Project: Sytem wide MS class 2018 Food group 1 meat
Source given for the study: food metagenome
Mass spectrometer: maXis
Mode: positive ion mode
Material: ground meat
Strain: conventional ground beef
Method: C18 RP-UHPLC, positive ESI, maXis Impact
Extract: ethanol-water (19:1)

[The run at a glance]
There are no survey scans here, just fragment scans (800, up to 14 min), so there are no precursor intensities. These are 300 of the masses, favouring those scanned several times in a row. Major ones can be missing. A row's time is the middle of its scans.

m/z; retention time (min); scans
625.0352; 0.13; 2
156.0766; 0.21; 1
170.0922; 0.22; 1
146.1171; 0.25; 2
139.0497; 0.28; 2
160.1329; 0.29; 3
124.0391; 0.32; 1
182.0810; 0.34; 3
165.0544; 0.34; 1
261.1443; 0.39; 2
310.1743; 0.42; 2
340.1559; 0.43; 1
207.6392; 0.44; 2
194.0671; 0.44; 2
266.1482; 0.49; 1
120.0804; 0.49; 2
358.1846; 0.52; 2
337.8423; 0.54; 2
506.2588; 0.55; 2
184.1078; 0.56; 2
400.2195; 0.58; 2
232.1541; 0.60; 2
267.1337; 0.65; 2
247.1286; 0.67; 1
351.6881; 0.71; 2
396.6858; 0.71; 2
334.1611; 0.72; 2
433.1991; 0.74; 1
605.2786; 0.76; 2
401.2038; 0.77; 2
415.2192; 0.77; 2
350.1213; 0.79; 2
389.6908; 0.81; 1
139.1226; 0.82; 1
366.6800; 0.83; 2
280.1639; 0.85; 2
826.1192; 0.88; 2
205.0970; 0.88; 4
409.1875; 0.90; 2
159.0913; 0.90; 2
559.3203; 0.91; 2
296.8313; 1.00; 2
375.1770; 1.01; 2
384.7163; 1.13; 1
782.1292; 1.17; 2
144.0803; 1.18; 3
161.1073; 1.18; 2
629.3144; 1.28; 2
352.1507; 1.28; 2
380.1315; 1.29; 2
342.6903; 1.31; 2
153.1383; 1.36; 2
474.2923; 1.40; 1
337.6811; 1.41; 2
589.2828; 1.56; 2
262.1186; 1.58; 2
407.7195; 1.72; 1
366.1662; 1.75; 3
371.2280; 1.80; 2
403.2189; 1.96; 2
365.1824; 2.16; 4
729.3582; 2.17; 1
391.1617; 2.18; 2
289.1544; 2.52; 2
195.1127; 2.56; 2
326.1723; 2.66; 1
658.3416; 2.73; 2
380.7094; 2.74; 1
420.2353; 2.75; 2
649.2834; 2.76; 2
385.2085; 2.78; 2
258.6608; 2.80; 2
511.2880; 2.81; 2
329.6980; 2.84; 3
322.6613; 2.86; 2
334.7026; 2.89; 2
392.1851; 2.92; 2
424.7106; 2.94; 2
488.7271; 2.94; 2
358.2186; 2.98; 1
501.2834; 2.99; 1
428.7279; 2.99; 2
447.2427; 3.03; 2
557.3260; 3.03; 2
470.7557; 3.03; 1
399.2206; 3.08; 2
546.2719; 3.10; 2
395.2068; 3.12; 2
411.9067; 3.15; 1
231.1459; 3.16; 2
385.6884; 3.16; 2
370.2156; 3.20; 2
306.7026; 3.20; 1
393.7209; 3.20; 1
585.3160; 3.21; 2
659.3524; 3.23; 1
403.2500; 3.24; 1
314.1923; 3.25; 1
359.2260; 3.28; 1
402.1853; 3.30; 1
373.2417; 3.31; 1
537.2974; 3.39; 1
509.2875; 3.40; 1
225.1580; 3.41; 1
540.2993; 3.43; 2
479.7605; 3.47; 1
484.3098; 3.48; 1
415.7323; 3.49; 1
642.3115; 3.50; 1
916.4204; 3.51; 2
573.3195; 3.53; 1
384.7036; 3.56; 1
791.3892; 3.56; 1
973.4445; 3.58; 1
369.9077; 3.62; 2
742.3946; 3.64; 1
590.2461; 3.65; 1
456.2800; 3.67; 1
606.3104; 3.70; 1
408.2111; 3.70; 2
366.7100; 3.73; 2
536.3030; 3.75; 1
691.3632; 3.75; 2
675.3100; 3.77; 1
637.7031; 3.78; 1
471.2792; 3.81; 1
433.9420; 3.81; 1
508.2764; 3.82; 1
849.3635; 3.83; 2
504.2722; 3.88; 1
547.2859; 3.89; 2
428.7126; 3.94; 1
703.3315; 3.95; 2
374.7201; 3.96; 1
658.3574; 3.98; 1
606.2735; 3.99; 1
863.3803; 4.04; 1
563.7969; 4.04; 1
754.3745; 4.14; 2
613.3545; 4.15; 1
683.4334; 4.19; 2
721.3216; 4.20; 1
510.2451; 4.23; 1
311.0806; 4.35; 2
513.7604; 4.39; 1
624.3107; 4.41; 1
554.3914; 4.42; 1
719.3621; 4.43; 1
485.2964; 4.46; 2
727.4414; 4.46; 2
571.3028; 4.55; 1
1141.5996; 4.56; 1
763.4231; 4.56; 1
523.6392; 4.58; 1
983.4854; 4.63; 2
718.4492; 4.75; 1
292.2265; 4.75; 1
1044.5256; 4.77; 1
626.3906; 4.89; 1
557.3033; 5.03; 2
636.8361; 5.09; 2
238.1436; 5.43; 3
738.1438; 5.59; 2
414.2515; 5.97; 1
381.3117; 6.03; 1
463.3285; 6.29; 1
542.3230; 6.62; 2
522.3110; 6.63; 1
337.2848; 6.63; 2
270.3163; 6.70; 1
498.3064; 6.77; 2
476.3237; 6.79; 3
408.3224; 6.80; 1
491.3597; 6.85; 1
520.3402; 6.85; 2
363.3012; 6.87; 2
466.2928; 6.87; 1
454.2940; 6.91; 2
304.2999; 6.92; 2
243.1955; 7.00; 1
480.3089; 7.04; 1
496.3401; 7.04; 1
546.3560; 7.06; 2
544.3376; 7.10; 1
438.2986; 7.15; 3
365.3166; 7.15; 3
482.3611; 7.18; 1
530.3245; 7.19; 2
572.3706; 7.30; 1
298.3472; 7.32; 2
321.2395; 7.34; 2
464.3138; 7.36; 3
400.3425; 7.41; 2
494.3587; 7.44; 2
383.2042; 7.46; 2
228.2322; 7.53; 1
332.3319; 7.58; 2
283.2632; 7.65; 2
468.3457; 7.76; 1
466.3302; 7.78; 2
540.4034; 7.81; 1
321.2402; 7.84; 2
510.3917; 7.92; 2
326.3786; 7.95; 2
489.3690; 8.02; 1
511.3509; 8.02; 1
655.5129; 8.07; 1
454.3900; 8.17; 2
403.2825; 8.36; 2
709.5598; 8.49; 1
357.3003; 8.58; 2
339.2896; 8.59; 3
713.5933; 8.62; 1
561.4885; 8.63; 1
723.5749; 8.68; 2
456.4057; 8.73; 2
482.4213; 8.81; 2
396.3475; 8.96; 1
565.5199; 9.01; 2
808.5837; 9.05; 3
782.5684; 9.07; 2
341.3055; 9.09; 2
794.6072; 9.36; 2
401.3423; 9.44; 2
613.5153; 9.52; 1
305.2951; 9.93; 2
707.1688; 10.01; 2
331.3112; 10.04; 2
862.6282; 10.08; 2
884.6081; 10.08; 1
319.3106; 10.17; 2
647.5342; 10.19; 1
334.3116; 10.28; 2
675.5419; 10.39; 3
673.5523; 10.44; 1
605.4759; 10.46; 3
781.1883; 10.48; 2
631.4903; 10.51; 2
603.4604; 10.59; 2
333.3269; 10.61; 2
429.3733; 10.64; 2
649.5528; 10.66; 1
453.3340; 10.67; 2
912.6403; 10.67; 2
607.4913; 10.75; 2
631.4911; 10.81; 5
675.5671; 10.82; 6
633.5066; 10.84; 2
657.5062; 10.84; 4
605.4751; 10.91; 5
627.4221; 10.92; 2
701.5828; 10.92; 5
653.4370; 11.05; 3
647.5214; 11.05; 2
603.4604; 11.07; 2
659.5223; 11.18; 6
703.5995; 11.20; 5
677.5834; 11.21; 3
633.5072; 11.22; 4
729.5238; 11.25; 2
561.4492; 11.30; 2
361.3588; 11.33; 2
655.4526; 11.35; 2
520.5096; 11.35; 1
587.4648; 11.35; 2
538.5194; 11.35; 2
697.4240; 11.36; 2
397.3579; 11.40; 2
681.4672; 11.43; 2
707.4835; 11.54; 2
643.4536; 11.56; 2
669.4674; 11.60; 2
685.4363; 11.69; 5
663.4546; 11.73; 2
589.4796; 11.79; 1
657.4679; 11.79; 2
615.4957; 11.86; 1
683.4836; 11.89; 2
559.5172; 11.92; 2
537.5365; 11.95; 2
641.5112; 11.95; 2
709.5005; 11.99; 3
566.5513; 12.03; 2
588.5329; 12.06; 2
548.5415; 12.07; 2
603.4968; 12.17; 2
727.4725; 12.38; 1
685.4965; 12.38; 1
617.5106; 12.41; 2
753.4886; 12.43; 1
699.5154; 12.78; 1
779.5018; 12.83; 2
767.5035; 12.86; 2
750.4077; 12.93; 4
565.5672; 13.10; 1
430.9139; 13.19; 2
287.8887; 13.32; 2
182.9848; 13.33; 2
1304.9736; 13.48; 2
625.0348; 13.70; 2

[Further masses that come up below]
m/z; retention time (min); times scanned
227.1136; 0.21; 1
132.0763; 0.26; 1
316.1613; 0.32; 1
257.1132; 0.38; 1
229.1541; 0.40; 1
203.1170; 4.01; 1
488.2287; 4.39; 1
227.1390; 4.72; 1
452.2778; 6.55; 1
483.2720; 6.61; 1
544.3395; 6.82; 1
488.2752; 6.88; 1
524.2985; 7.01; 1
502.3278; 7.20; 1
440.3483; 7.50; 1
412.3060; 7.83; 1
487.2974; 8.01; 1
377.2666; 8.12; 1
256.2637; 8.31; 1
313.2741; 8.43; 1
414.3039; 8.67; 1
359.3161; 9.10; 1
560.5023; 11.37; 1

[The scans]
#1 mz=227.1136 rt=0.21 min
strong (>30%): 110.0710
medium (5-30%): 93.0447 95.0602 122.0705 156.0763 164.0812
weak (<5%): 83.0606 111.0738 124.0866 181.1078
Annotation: [M+H]+ of Carnosine (C9H14N4O3); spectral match. NCCC(=O)NC(Cc1c[nH]cn1)C(=O)O Stereochemistry is not determined.
Annotated peaks:
- 83.0606: C4H7N2+ from *Cc1c[nH]cn1
- 93.0447: C5H5N2+
- 95.0602: C5H7N2+
- 110.0710: C5H8N3+ histidine immonium
- 122.0705: C6H8N3+
- 156.0763: C6H10N3O2+ from *NC(Cc1c[nH]cn1)C(=O)O
- 164.0812: C8H10N3O+ loss of CH5NO2
- 181.1078: C8H13N4O+ loss of CH2O2

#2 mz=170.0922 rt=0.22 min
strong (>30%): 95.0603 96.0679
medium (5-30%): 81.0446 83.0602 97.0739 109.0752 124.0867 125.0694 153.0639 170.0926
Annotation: [M+H]+ of 3-methylhistidine (C7H11N3O2); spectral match. Cn1cncc1CC(N)C(=O)O Could also be 1-Methyl-L-histidine (Cn1cnc(CC(N)C(=O)O)c1).
Annotated peaks:
- 81.0446: C4H5N2+ loss of C3H7NO2
- 83.0602: C4H7N2+ loss of C3H5NO2
- 95.0603: C5H7N2+ loss of C2H5NO2
- 109.0752: C6H9N2+ loss of CH3NO2
- 170.0926: C7H12N3O2+ (precursor)

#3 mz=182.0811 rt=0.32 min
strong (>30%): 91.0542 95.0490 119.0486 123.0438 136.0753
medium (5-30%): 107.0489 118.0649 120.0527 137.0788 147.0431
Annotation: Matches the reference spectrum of Tyrosine. Formula C9H11NO3, ion [M+H]+, structure NC(Cc1ccc(O)cc1)C(=O)O.
Annotated peaks:
- 91.0542: C7H7+ benzyl/tropylium
- 95.0490: C6H7O+ from *c1ccc(O)cc1
- 107.0489: C7H7O+ hydroxybenzyl
- 118.0649: C8H8N+ loss of CH2O2 + H2O
- 119.0486: C8H7O+ loss of CH5NO2
- 123.0438: C7H7O2+ loss of C2H5NO
- 136.0753: C8H10NO+ tyrosine immonium
- 147.0431: C9H7O2+ loss of H2O + NH3

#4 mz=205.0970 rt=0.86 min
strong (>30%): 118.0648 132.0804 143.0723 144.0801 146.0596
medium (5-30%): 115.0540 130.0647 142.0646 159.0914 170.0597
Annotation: Neutral formula C11H12N2O2 ([M+H]+); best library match Tryptophan, SMILES NC(Cc1c[nH]c2ccccc12)C(=O)O.
Annotated peaks:
- 115.0540: C9H7+ loss of C2H6N2O2
- 118.0648: C8H8N+ from *c1c[nH]c2ccccc12
- 130.0647: C9H8N+ indolylmethyl (quinolinium)
- 132.0804: C9H10N+ from *Cc1c[nH]c2ccccc12
- 142.0646: C10H8N+ loss of CH5NO2
- 143.0723: C10H9N+•
- 144.0801: C10H10N+ loss of CH3NO2
- 146.0596: C9H8NO+ loss of C2H5NO
- 159.0914: C10H11N2+ tryptophan immonium
- 170.0597: C11H8NO+ loss of H2O + NH3

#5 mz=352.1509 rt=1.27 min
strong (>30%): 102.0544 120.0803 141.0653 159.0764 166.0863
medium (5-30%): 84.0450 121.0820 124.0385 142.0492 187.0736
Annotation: [M+H]+ of C16H21N3O6; a weak lead is Gly-Glu-Phe, NCC(=O)NC(CCC(=O)O)C(=O)NC(Cc1ccccc1)C(=O)O or something close to it.
Annotated peaks:
- 84.0450: C4H6NO+
- 102.0544: C4H8NO2+
- 120.0803: C8H10N+
- 124.0385: C6H6NO2+
- 141.0653: C6H9N2O2+
- 142.0492: C6H8NO3+
- 159.0764: C6H11N2O3+
- 166.0863: C9H12NO2+
- 187.0736: C10H9N3O+•

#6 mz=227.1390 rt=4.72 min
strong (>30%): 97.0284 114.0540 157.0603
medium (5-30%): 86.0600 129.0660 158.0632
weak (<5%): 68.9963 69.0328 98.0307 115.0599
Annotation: [M+H]+ of C11H18N2O3; best candidate, uncertain: pentobarbital, CCCC(C)C1(CC)C(=O)NC(=O)NC1=O. Class: Azolidines.
Chance of each structure for C11H18N2O3 [M+H]+:
- pentobarbital, CCCC(C)C1(CC)C(=O)NC(=O)NC1=O: 0.58
- 5-ethyl-5-pentan-3-yl-1,3-diazinane-2,4,6-trione, CCC(CC)C1(CC)C(=O)NC(=O)NC1=O: 0.06
- Amobarbital, CCC1(CCC(C)C)C(=O)N=C(O)NC1=O: 0.06
- 5-ethyl-1-pentan-2-yl-1,3-diazinane-2,4,6-trione, CCCC(C)N1C(=O)NC(=O)C(CC)C1=O: 0.05
- other: 0.25
Annotated peaks:
- 69.0328: C4H5O+
- 86.0600: C4H8NO+
- 97.0284: C5H5O2+
- 114.0540: C5H8NO2+
- 129.0660: C5H9N2O2+ loss of C6H10O
- 157.0603: C6H9N2O3+ loss of C5H10

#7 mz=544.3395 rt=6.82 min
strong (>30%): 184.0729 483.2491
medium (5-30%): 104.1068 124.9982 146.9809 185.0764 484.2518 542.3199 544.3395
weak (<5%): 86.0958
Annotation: Likely the lipid LPC 20:4 (C28H50NO7P, [M+H]+).
Annotated peaks:
- 86.0958: C5H12N+
- 104.1068: C5H14NO+
- 184.0729: C5H15NO4P+
- 544.3395: C28H51NO7P+ (precursor)

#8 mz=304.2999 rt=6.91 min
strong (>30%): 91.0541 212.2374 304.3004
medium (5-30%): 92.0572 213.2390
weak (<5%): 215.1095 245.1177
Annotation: [M]+ of C21H38N: Benzododecinium, CCCCCCCCCCCC[N+](C)(C)Cc1ccccc1, or an isomer much like it. Class: Benzene and substituted derivatives.
Annotated peaks:
- 91.0541: C7H7+
- 212.2374: C14H30N+ loss of C7H8
- 304.3004: C21H38N+ (precursor)

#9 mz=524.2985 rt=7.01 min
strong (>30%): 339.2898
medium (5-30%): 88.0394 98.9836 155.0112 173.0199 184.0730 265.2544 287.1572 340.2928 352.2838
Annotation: [M+H]+ of C24H46NO9P. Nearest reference: LPS 18:1; the fit is partial.
Annotated peaks:
- 88.0394: C3H6NO2+
- 98.9836: H4O4P+
- 173.0199: C3H10O6P+
- 339.2898: C21H39O3+
- 352.2838: C21H38NO3+

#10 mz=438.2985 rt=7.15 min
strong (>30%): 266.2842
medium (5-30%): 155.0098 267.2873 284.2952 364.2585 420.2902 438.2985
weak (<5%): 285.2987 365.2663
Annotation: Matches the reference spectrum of LPE O-16:1: C21H44NO6P, ion [M+H]+. Double-bond position and branching are not determined.
Annotated peaks:
- 155.0098: C3H8O5P+
- 266.2842: C18H36N+
- 284.2952: C18H38NO+
- 438.2985: C21H45NO6P+ (precursor)

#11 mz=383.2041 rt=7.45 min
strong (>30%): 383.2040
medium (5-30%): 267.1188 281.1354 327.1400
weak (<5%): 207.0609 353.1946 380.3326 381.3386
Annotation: Likely Tributyl citrate, CCCCOC(=O)CC(O)(CC(=O)OCCCC)C(=O)OCCCC (C18H32O7, [M+Na]+). Class: Carboxylic acids and derivatives.
Chance of each structure for C18H32O7 [M+Na]+:
- Tributyl citrate, CCCCOC(=O)CC(O)(CC(=O)OCCCC)C(=O)OCCCC: 0.86
- tris(2-methylpropyl) 2-hydroxypropane-1,2,3-tricarboxylate, CC(C)COC(=O)CC(O)(CC(=O)OCC(C)C)C(=O)OCC(C)C: 0.06
- other: 0.08
Annotated peaks:
- 267.1188: C12H20NaO5+
- 281.1354: C13H22NaO5+
- 327.1400: C14H24NaO7+ loss of C4H8
- 353.1946: C17H30NaO6+ loss of CH2O
- 383.2040: C18H32NaO7+ (precursor)

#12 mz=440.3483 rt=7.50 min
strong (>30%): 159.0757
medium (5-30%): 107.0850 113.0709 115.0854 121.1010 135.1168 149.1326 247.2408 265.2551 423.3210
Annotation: FA 18:1 amide of citrulline, C24H45N3O4, [M+H]+ (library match).
Annotated peaks:
- 107.0850: C8H11+
- 113.0709: C5H9N2O+
- 115.0854: C5H11N2O+
- 121.1010: C9H13+
- 135.1168: C10H15+
- 149.1326: C11H17+
- 159.0757: C6H11N2O3+
- 247.2408: C18H31+
- 423.3210: C24H43N2O4+ loss of NH3

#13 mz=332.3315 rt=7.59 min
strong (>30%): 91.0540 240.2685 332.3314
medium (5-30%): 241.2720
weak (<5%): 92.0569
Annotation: [M]+ of C23H42N: Benzyl-dimethyl-tetradecylammonium, CCCCCCCCCCCCCC[N+](C)(C)Cc1ccccc1, or an isomer much like it.
Annotated peaks:
- 91.0540: C7H7+
- 240.2685: C16H34N+ loss of C7H8
- 332.3314: C23H42N+ (precursor)

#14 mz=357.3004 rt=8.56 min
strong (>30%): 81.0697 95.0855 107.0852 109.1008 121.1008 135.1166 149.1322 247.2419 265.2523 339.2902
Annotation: Lipid MG 18:1 (C21H40O4, [M+H]+), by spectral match. Double-bond position and branching are not determined.
Annotated peaks:
- 81.0697: C6H9+
- 95.0855: C7H11+
- 107.0852: C8H11+
- 109.1008: C8H13+
- 121.1008: C9H13+
- 135.1166: C10H15+
- 149.1322: C11H17+
- 247.2419: C18H31+
- 265.2523: C18H33O+ loss of C3H8O3
- 339.2902: C21H39O3+ loss of H2O

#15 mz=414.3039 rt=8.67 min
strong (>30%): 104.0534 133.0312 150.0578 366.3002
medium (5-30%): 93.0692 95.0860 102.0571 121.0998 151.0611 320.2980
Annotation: Lipid FA 18:1 amide of methionine (C23H43NO3S, [M+H]+), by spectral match. The chain is known only by its carbons and double bonds.
Annotated peaks:
- 93.0692: C7H9+
- 95.0860: C7H11+
- 104.0534: C4H10NS+
- 133.0312: C5H9O2S+
- 150.0578: C5H12NO2S+
- 366.3002: C22H40NO3+ loss of CH4S

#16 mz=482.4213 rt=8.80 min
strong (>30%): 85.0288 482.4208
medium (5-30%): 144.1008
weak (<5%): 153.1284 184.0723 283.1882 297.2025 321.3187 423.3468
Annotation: [M+H]+ of CAR 22:1, C29H55NO4 (rule-based lipid annotation).
Annotated peaks:
- 85.0288: C4H5O2+
- 144.1008: C7H14NO2+
- 423.3468: C26H47O4+ loss of C3H9N
- 482.4208: C29H56NO4+ (precursor)

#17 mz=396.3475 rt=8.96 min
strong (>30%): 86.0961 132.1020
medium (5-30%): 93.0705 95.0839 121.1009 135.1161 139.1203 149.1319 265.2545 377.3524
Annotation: Likely the lipid FA 18:1 amide of leucine (C24H45NO3, [M+H]+).
Annotated peaks:
- 86.0961: C5H12N+
- 93.0705: C7H9+
- 121.1009: C9H13+
- 132.1020: C6H14NO2+
- 135.1161: C10H15+
- 149.1319: C11H17+

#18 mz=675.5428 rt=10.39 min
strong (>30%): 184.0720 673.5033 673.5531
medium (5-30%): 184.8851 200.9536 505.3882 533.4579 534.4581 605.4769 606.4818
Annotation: [M+H]+ of SM 32:1;O2, C37H75N2O6P (rule-based lipid annotation).
Annotated peaks:
- 184.0720: C5H15NO4P+
- 606.4818: C33H69NO6P+ loss of C4H7N

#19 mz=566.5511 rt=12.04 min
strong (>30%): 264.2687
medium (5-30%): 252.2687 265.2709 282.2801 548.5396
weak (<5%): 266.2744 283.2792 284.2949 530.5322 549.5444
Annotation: Cer 18:1;O2/18:0, C36H71NO3, [M+H]+; ceramide by its class-specific fragments. Double-bond positions are not determined.
Annotated peaks:
- 252.2687: C17H34N+
- 264.2687: C18H34N+
- 548.5396: C36H70NO2+ loss of H2O

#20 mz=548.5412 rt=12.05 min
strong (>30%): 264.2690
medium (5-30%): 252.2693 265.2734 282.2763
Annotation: Appears at about the same time as scan 19, and together they fit one molecule, C36H71NO3, as [M+H]+ there and [M+H-H2O]+ here. Likely the lipid Cer 36:1;O2 (C36H71NO3, [M+H-H2O]+).
Annotated peaks:
- 252.2693: C17H34N+
- 264.2690: C18H34N+

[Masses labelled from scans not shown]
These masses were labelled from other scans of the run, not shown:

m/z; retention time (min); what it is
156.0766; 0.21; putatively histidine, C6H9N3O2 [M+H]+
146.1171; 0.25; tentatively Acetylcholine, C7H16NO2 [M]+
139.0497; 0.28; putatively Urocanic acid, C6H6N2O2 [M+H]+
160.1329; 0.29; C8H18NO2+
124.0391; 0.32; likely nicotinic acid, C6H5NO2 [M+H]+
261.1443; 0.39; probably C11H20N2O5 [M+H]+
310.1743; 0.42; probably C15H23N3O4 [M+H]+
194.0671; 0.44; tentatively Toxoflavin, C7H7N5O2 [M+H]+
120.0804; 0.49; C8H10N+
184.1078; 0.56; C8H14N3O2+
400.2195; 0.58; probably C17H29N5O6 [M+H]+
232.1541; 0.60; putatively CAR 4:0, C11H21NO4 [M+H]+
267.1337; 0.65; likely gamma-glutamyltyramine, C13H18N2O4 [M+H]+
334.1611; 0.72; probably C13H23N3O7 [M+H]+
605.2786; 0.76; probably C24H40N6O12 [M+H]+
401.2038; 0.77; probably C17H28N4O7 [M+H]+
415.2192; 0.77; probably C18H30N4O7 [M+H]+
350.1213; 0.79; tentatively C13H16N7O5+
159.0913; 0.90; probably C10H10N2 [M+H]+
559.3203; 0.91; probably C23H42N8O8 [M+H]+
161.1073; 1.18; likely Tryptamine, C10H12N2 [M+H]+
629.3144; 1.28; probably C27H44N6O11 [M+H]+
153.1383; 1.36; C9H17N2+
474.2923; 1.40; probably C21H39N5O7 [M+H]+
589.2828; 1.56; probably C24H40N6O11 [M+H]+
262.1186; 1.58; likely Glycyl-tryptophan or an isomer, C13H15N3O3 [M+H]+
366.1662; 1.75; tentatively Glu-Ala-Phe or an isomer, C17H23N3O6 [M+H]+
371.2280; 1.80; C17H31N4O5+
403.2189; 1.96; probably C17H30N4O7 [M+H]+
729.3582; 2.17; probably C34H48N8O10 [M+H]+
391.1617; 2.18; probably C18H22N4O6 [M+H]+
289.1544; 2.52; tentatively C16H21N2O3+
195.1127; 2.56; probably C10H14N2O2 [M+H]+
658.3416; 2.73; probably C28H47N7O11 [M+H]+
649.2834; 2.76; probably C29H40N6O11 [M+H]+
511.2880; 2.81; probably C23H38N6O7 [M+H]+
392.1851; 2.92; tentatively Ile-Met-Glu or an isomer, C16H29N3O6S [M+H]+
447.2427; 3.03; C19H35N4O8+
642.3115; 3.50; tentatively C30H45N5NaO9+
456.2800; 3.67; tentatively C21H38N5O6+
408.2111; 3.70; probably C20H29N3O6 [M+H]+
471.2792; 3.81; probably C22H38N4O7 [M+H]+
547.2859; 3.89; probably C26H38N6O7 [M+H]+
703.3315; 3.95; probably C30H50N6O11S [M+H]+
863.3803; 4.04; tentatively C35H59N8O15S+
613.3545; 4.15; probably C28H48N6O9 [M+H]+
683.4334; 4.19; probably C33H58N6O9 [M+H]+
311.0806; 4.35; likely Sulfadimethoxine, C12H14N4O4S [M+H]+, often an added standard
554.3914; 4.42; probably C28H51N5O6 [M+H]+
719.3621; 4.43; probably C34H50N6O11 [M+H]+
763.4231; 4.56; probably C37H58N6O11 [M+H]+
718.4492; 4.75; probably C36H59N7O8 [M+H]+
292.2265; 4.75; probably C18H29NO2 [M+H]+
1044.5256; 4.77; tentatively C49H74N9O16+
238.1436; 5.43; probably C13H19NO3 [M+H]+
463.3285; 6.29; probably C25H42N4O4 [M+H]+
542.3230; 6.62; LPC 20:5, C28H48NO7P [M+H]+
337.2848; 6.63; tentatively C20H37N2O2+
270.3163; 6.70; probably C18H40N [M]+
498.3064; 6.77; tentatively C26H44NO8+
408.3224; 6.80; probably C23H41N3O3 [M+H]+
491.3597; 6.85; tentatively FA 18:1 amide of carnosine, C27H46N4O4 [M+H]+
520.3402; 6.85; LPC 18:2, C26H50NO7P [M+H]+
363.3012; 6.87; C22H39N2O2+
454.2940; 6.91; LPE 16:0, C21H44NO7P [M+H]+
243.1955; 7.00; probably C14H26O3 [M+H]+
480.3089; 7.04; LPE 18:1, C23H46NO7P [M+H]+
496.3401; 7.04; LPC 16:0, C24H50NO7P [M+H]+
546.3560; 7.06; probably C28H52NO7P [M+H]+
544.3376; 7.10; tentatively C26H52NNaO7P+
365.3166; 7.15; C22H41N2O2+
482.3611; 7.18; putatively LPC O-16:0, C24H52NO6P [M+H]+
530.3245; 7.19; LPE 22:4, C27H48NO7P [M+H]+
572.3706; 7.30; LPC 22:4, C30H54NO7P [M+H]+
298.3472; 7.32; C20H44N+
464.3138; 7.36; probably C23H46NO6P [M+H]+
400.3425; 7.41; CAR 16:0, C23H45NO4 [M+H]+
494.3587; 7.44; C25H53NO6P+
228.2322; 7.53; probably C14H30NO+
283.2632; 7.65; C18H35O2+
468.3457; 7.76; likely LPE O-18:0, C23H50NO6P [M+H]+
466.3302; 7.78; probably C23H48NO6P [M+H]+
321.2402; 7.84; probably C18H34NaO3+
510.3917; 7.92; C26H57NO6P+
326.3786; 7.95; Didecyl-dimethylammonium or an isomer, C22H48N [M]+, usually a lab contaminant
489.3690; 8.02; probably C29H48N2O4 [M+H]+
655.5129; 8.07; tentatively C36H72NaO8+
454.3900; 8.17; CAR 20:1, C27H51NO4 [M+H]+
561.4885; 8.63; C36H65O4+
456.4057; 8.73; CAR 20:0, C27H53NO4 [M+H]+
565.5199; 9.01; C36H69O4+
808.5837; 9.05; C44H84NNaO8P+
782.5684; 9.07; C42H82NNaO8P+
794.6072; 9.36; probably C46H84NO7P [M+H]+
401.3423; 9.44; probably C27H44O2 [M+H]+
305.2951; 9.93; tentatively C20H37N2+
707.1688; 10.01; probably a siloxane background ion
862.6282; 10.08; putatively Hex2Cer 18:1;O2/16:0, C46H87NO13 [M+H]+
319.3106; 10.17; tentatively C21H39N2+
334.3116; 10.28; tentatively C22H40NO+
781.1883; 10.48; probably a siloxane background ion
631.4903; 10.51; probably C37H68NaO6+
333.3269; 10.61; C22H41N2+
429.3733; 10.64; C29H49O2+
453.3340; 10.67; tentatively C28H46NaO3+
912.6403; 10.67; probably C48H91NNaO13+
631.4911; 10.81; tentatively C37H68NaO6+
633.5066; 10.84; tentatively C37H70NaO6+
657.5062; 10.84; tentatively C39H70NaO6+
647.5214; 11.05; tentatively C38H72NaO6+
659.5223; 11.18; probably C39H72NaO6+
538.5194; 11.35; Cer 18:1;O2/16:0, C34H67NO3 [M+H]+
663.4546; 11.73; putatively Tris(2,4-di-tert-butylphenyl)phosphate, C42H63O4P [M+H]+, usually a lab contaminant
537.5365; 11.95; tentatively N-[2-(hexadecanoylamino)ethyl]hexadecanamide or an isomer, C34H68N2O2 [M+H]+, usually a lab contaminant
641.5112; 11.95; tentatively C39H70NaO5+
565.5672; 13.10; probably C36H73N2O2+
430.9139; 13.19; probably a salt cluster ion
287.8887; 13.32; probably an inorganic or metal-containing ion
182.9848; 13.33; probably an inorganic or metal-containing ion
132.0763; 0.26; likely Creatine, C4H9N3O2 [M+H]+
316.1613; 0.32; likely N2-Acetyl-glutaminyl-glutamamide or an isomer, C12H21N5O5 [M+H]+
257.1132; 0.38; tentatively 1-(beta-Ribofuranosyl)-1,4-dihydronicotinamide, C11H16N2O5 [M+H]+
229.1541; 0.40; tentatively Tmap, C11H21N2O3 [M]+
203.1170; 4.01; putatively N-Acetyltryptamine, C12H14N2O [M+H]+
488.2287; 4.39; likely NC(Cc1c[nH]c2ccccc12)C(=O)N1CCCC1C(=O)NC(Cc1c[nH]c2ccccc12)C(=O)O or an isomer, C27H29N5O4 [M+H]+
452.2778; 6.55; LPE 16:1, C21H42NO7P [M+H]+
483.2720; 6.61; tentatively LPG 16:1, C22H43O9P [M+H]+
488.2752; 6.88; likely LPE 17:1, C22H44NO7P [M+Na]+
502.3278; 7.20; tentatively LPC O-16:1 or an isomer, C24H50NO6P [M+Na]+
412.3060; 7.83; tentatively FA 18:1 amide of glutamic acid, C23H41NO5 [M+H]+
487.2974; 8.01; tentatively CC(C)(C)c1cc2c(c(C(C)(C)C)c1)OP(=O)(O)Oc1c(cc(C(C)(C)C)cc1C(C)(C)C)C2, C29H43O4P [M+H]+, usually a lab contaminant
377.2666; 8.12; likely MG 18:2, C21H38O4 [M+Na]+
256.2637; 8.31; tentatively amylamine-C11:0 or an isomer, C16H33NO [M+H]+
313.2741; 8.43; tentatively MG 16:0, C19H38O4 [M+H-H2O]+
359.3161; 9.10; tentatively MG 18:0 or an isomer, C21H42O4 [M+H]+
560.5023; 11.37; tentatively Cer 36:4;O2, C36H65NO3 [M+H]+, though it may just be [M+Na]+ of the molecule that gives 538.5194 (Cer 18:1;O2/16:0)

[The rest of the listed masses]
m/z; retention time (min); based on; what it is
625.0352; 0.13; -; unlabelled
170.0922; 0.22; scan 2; putatively 3-methylhistidine or an isomer, C7H11N3O2 [M+H]+
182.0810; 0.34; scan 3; putatively Tyrosine, C9H11NO3 [M+H]+
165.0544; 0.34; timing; probably [M+H-NH3]+ of the molecule that gives 182.0810 (putatively Tyrosine)
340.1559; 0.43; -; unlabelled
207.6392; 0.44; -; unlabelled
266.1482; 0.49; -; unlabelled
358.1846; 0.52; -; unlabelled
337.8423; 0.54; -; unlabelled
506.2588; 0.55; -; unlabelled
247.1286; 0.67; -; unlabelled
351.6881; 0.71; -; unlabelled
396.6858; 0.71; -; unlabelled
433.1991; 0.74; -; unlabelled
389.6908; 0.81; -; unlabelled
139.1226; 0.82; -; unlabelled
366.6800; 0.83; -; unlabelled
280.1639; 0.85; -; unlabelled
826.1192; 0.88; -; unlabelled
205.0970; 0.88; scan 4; putatively Tryptophan, C11H12N2O2 [M+H]+
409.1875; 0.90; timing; probably [2M+H]+ of the molecule that gives 205.0970 (putatively Tryptophan)
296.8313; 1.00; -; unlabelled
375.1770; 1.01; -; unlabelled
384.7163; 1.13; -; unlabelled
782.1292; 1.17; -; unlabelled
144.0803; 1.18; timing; probably [M+H-NH3]+ of the molecule that gives 161.1073 (likely Tryptamine)
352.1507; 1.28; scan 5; tentatively Gly-Glu-Phe or an isomer, C16H21N3O6 [M+H]+
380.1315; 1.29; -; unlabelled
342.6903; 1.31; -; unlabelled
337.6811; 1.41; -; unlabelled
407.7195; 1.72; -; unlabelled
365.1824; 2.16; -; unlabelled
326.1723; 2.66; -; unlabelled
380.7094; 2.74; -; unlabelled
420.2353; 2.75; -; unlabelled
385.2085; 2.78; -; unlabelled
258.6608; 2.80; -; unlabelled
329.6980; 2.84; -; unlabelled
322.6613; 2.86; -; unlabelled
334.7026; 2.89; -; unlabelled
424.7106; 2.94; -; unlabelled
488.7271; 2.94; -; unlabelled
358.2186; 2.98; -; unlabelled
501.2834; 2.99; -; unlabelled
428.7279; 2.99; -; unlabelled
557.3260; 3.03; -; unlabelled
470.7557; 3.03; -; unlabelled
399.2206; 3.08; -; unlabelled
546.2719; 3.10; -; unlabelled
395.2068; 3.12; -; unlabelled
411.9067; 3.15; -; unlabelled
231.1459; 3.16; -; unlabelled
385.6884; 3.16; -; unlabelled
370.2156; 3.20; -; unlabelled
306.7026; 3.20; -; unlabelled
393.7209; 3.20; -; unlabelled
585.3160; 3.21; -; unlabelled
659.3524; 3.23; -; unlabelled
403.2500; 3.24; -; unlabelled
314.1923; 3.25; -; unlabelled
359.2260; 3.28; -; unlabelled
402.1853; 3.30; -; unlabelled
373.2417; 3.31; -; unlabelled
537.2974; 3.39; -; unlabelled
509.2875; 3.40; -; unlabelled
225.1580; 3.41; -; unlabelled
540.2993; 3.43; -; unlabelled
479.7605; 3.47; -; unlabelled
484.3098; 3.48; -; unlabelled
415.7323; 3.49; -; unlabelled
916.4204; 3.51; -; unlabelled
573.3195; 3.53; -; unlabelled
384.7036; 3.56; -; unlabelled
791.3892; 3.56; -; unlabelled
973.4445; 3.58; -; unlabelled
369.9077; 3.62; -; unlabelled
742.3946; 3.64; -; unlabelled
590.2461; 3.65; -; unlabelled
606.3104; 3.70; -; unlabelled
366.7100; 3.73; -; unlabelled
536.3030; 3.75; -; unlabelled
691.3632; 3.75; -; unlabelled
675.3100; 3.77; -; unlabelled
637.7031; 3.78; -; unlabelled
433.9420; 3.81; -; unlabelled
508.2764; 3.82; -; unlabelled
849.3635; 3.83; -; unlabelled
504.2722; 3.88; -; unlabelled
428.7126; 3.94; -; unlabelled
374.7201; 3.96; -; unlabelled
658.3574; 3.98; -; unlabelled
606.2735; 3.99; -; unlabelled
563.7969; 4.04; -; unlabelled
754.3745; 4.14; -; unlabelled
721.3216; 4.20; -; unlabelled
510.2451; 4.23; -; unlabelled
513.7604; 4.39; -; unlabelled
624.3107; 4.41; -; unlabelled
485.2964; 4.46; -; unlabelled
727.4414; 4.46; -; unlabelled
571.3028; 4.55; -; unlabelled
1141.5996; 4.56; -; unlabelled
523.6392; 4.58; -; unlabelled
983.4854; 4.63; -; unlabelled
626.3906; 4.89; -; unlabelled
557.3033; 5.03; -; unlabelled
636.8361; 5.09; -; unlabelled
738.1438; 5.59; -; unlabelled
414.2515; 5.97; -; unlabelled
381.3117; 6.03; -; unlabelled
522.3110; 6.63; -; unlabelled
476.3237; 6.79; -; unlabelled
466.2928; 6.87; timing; probably [M+H]+ of the molecule that gives 488.2752 (likely LPE 17:1)
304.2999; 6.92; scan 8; Benzododecinium or an isomer, C21H38N [M]+, usually a lab contaminant
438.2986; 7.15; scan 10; putatively LPE O-16:1, C21H44NO6P [M+H]+
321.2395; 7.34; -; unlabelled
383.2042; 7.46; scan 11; likely Tributyl citrate, C18H32O7 [M+Na]+, usually a lab contaminant
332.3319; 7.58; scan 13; Benzyl-dimethyl-tetradecylammonium or an isomer, C23H42N [M]+, usually a lab contaminant
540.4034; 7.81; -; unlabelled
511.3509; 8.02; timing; probably [M+Na]+ of the molecule that gives 489.3690 (C29H48N2O4)
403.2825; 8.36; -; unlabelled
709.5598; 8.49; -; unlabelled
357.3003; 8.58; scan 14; putatively MG 18:1, C21H40O4 [M+H]+
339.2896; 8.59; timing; probably [M+H-H2O]+ of the molecule that gives 357.3003 (putatively MG 18:1)
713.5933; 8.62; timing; probably [2M+H]+ of the molecule that gives 357.3003 (putatively MG 18:1)
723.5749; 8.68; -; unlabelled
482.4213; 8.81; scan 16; CAR 22:1, C29H55NO4 [M+H]+
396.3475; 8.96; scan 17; likely FA 18:1 amide of leucine, C24H45NO3 [M+H]+
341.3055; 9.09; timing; probably [M+H-H2O]+ of the molecule that gives 359.3161 (tentatively MG 18:0 or an isomer)
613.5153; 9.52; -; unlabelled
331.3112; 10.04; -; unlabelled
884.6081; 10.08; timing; probably [M+Na]+ of the molecule that gives 862.6282 (putatively Hex2Cer 18:1;O2/16:0)
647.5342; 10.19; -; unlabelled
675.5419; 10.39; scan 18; SM 32:1;O2, C37H75N2O6P [M+H]+
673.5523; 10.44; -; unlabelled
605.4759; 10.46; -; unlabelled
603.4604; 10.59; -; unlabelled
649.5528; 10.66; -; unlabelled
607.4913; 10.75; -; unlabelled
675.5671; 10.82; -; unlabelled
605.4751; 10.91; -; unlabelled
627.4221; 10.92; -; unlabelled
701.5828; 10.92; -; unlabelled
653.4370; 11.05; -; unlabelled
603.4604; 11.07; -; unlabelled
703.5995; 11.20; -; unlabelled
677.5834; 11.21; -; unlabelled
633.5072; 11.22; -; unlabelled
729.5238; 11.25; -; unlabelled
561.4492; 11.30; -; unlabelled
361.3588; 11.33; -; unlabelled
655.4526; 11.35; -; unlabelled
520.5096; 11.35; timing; probably [M+H-H2O]+ of the molecule that gives 538.5194 (Cer 18:1;O2/16:0)
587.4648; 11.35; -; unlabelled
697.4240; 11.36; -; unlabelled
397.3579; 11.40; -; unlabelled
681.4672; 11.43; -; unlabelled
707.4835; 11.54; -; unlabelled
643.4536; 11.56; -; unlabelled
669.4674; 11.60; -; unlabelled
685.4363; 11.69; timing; probably [M+Na]+ of the molecule that gives 663.4546 (putatively Tris(2,4-di-tert-butylphenyl)phosphate), usually a lab contaminant
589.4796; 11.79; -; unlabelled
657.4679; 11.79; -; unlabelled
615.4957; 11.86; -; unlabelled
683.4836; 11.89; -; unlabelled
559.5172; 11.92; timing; probably [M+Na]+ of the molecule that gives 537.5365 (tentatively N-[2-(hexadecanoylamino)ethyl]hexadecanamide or an isomer), usually a lab contaminant
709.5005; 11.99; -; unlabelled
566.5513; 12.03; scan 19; Cer 18:1;O2/18:0, C36H71NO3 [M+H]+
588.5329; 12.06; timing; probably [M+Na]+ of the molecule that gives 566.5513 (Cer 18:1;O2/18:0)
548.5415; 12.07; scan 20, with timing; probably [M+H-H2O]+ of the molecule that gives 566.5513 (Cer 18:1;O2/18:0)
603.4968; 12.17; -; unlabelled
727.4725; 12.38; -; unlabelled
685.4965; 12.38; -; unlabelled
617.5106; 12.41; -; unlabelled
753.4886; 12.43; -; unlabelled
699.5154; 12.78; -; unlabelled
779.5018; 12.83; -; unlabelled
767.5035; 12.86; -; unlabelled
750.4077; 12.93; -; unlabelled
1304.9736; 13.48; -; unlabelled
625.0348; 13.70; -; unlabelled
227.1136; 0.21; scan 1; putatively Carnosine, C9H14N4O3 [M+H]+
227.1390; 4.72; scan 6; tentatively pentobarbital, C11H18N2O3 [M+H]+
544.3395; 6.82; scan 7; likely LPC 20:4, C28H50NO7P [M+H]+
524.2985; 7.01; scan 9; tentatively LPS 18:1 or an isomer, C24H46NO9P [M+H]+
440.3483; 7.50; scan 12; putatively FA 18:1 amide of citrulline, C24H45N3O4 [M+H]+
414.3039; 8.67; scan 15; putatively FA 18:1 amide of methionine, C23H43NO3S [M+H]+

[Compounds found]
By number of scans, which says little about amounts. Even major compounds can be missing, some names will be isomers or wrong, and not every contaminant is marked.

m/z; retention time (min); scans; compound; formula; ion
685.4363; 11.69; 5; putatively Tris(2,4-di-tert-butylphenyl)phosphate, usually a lab contaminant; C42H63O4P; probably [M+Na]+
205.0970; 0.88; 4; putatively Tryptophan; C11H12N2O2; [M+H]+
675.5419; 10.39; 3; SM 32:1;O2; C37H75N2O6P; [M+H]+
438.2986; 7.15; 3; putatively LPE O-16:1; C21H44NO6P; [M+H]+
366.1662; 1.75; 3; tentatively Glu-Ala-Phe or an isomer; C17H23N3O6; [M+H]+
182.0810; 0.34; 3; putatively Tyrosine; C9H11NO3; [M+H]+
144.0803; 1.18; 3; likely Tryptamine; C10H12N2; probably [M+H-NH3]+
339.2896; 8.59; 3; putatively MG 18:1; C21H40O4; probably [M+H-H2O]+
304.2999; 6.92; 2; Benzododecinium or an isomer, usually a lab contaminant; C21H38N; [M]+
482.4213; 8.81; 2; CAR 22:1; C29H55NO4; [M+H]+
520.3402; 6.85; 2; LPC 18:2; C26H50NO7P; [M+H]+
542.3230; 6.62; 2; LPC 20:5; C28H48NO7P; [M+H]+
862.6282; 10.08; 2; putatively Hex2Cer 18:1;O2/16:0; C46H87NO13; [M+H]+
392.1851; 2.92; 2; tentatively Ile-Met-Glu or an isomer; C16H29N3O6S; [M+H]+
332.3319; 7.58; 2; Benzyl-dimethyl-tetradecylammonium or an isomer, usually a lab contaminant; C23H42N; [M]+
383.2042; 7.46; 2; likely Tributyl citrate, usually a lab contaminant; C18H32O7; [M+Na]+
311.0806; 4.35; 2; likely Sulfadimethoxine, often an added standard; C12H14N4O4S; [M+H]+
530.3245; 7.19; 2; LPE 22:4; C27H48NO7P; [M+H]+
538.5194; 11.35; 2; Cer 18:1;O2/16:0; C34H67NO3; [M+H]+
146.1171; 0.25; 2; tentatively Acetylcholine; C7H16NO2; [M]+
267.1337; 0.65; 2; likely gamma-glutamyltyramine; C13H18N2O4; [M+H]+
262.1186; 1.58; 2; likely Glycyl-tryptophan or an isomer; C13H15N3O3; [M+H]+
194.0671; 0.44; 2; tentatively Toxoflavin; C7H7N5O2; [M+H]+
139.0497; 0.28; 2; putatively Urocanic acid; C6H6N2O2; [M+H]+
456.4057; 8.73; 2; CAR 20:0; C27H53NO4; [M+H]+
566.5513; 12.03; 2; Cer 18:1;O2/18:0; C36H71NO3; [M+H]+
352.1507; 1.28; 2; tentatively Gly-Glu-Phe or an isomer; C16H21N3O6; [M+H]+
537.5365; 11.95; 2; tentatively N-[2-(hexadecanoylamino)ethyl]hexadecanamide or an isomer, usually a lab contaminant; C34H68N2O2; [M+H]+
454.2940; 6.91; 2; LPE 16:0; C21H44NO7P; [M+H]+
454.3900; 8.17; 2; CAR 20:1; C27H51NO4; [M+H]+
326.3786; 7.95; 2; Didecyl-dimethylammonium or an isomer, usually a lab contaminant; C22H48N; [M]+
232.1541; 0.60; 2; putatively CAR 4:0; C11H21NO4; [M+H]+
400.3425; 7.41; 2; CAR 16:0; C23H45NO4; [M+H]+
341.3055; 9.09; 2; tentatively MG 18:0 or an isomer; C21H42O4; probably [M+H-H2O]+
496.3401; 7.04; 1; LPC 16:0; C24H50NO7P; [M+H]+
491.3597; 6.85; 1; tentatively FA 18:1 amide of carnosine; C27H46N4O4; [M+H]+
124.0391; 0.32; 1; likely nicotinic acid; C6H5NO2; [M+H]+
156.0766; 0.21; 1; putatively histidine; C6H9N3O2; [M+H]+
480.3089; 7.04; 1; LPE 18:1; C23H46NO7P; [M+H]+
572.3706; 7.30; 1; LPC 22:4; C30H54NO7P; [M+H]+
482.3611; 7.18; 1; putatively LPC O-16:0; C24H52NO6P; [M+H]+
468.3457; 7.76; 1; likely LPE O-18:0; C23H50NO6P; [M+H]+
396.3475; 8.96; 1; likely FA 18:1 amide of leucine; C24H45NO3; [M+H]+
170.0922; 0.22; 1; putatively 3-methylhistidine or an isomer; C7H11N3O2; [M+H]+
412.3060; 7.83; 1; tentatively FA 18:1 amide of glutamic acid; C23H41NO5; [M+H]+
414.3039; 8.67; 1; putatively FA 18:1 amide of methionine; C23H43NO3S; [M+H]+
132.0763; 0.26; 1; likely Creatine; C4H9N3O2; [M+H]+
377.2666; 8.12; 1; likely MG 18:2; C21H38O4; [M+Na]+
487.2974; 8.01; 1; tentatively CC(C)(C)c1cc2c(c(C(C)(C)C)c1)OP(=O)(O)Oc1c(cc(C(C)(C)C)cc1C(C)(C)C)C2, usually a lab contaminant; C29H43O4P; [M+H]+
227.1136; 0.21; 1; putatively Carnosine; C9H14N4O3; [M+H]+
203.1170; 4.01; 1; putatively N-Acetyltryptamine; C12H14N2O; [M+H]+
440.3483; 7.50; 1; putatively FA 18:1 amide of citrulline; C24H45N3O4; [M+H]+
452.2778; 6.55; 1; LPE 16:1; C21H42NO7P; [M+H]+
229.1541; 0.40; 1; tentatively Tmap; C11H21N2O3; [M]+
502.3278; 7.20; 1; tentatively LPC O-16:1 or an isomer; C24H50NO6P; [M+Na]+
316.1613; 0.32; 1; likely N2-Acetyl-glutaminyl-glutamamide or an isomer; C12H21N5O5; [M+H]+
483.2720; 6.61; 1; tentatively LPG 16:1; C22H43O9P; [M+H]+
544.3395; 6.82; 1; likely LPC 20:4; C28H50NO7P; [M+H]+
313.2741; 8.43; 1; tentatively MG 16:0; C19H38O4; [M+H-H2O]+
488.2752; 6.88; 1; likely LPE 17:1; C22H44NO7P; [M+Na]+
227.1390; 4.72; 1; tentatively pentobarbital; C11H18N2O3; [M+H]+
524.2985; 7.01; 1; tentatively LPS 18:1 or an isomer; C24H46NO9P; [M+H]+
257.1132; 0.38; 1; tentatively 1-(beta-Ribofuranosyl)-1,4-dihydronicotinamide; C11H16N2O5; [M+H]+
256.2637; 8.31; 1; tentatively amylamine-C11:0 or an isomer; C16H33NO; [M+H]+
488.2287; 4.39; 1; likely NC(Cc1c[nH]c2ccccc12)C(=O)N1CCCC1C(=O)NC(Cc1c[nH]c2ccccc12)C(=O)O or an isomer; C27H29N5O4; [M+H]+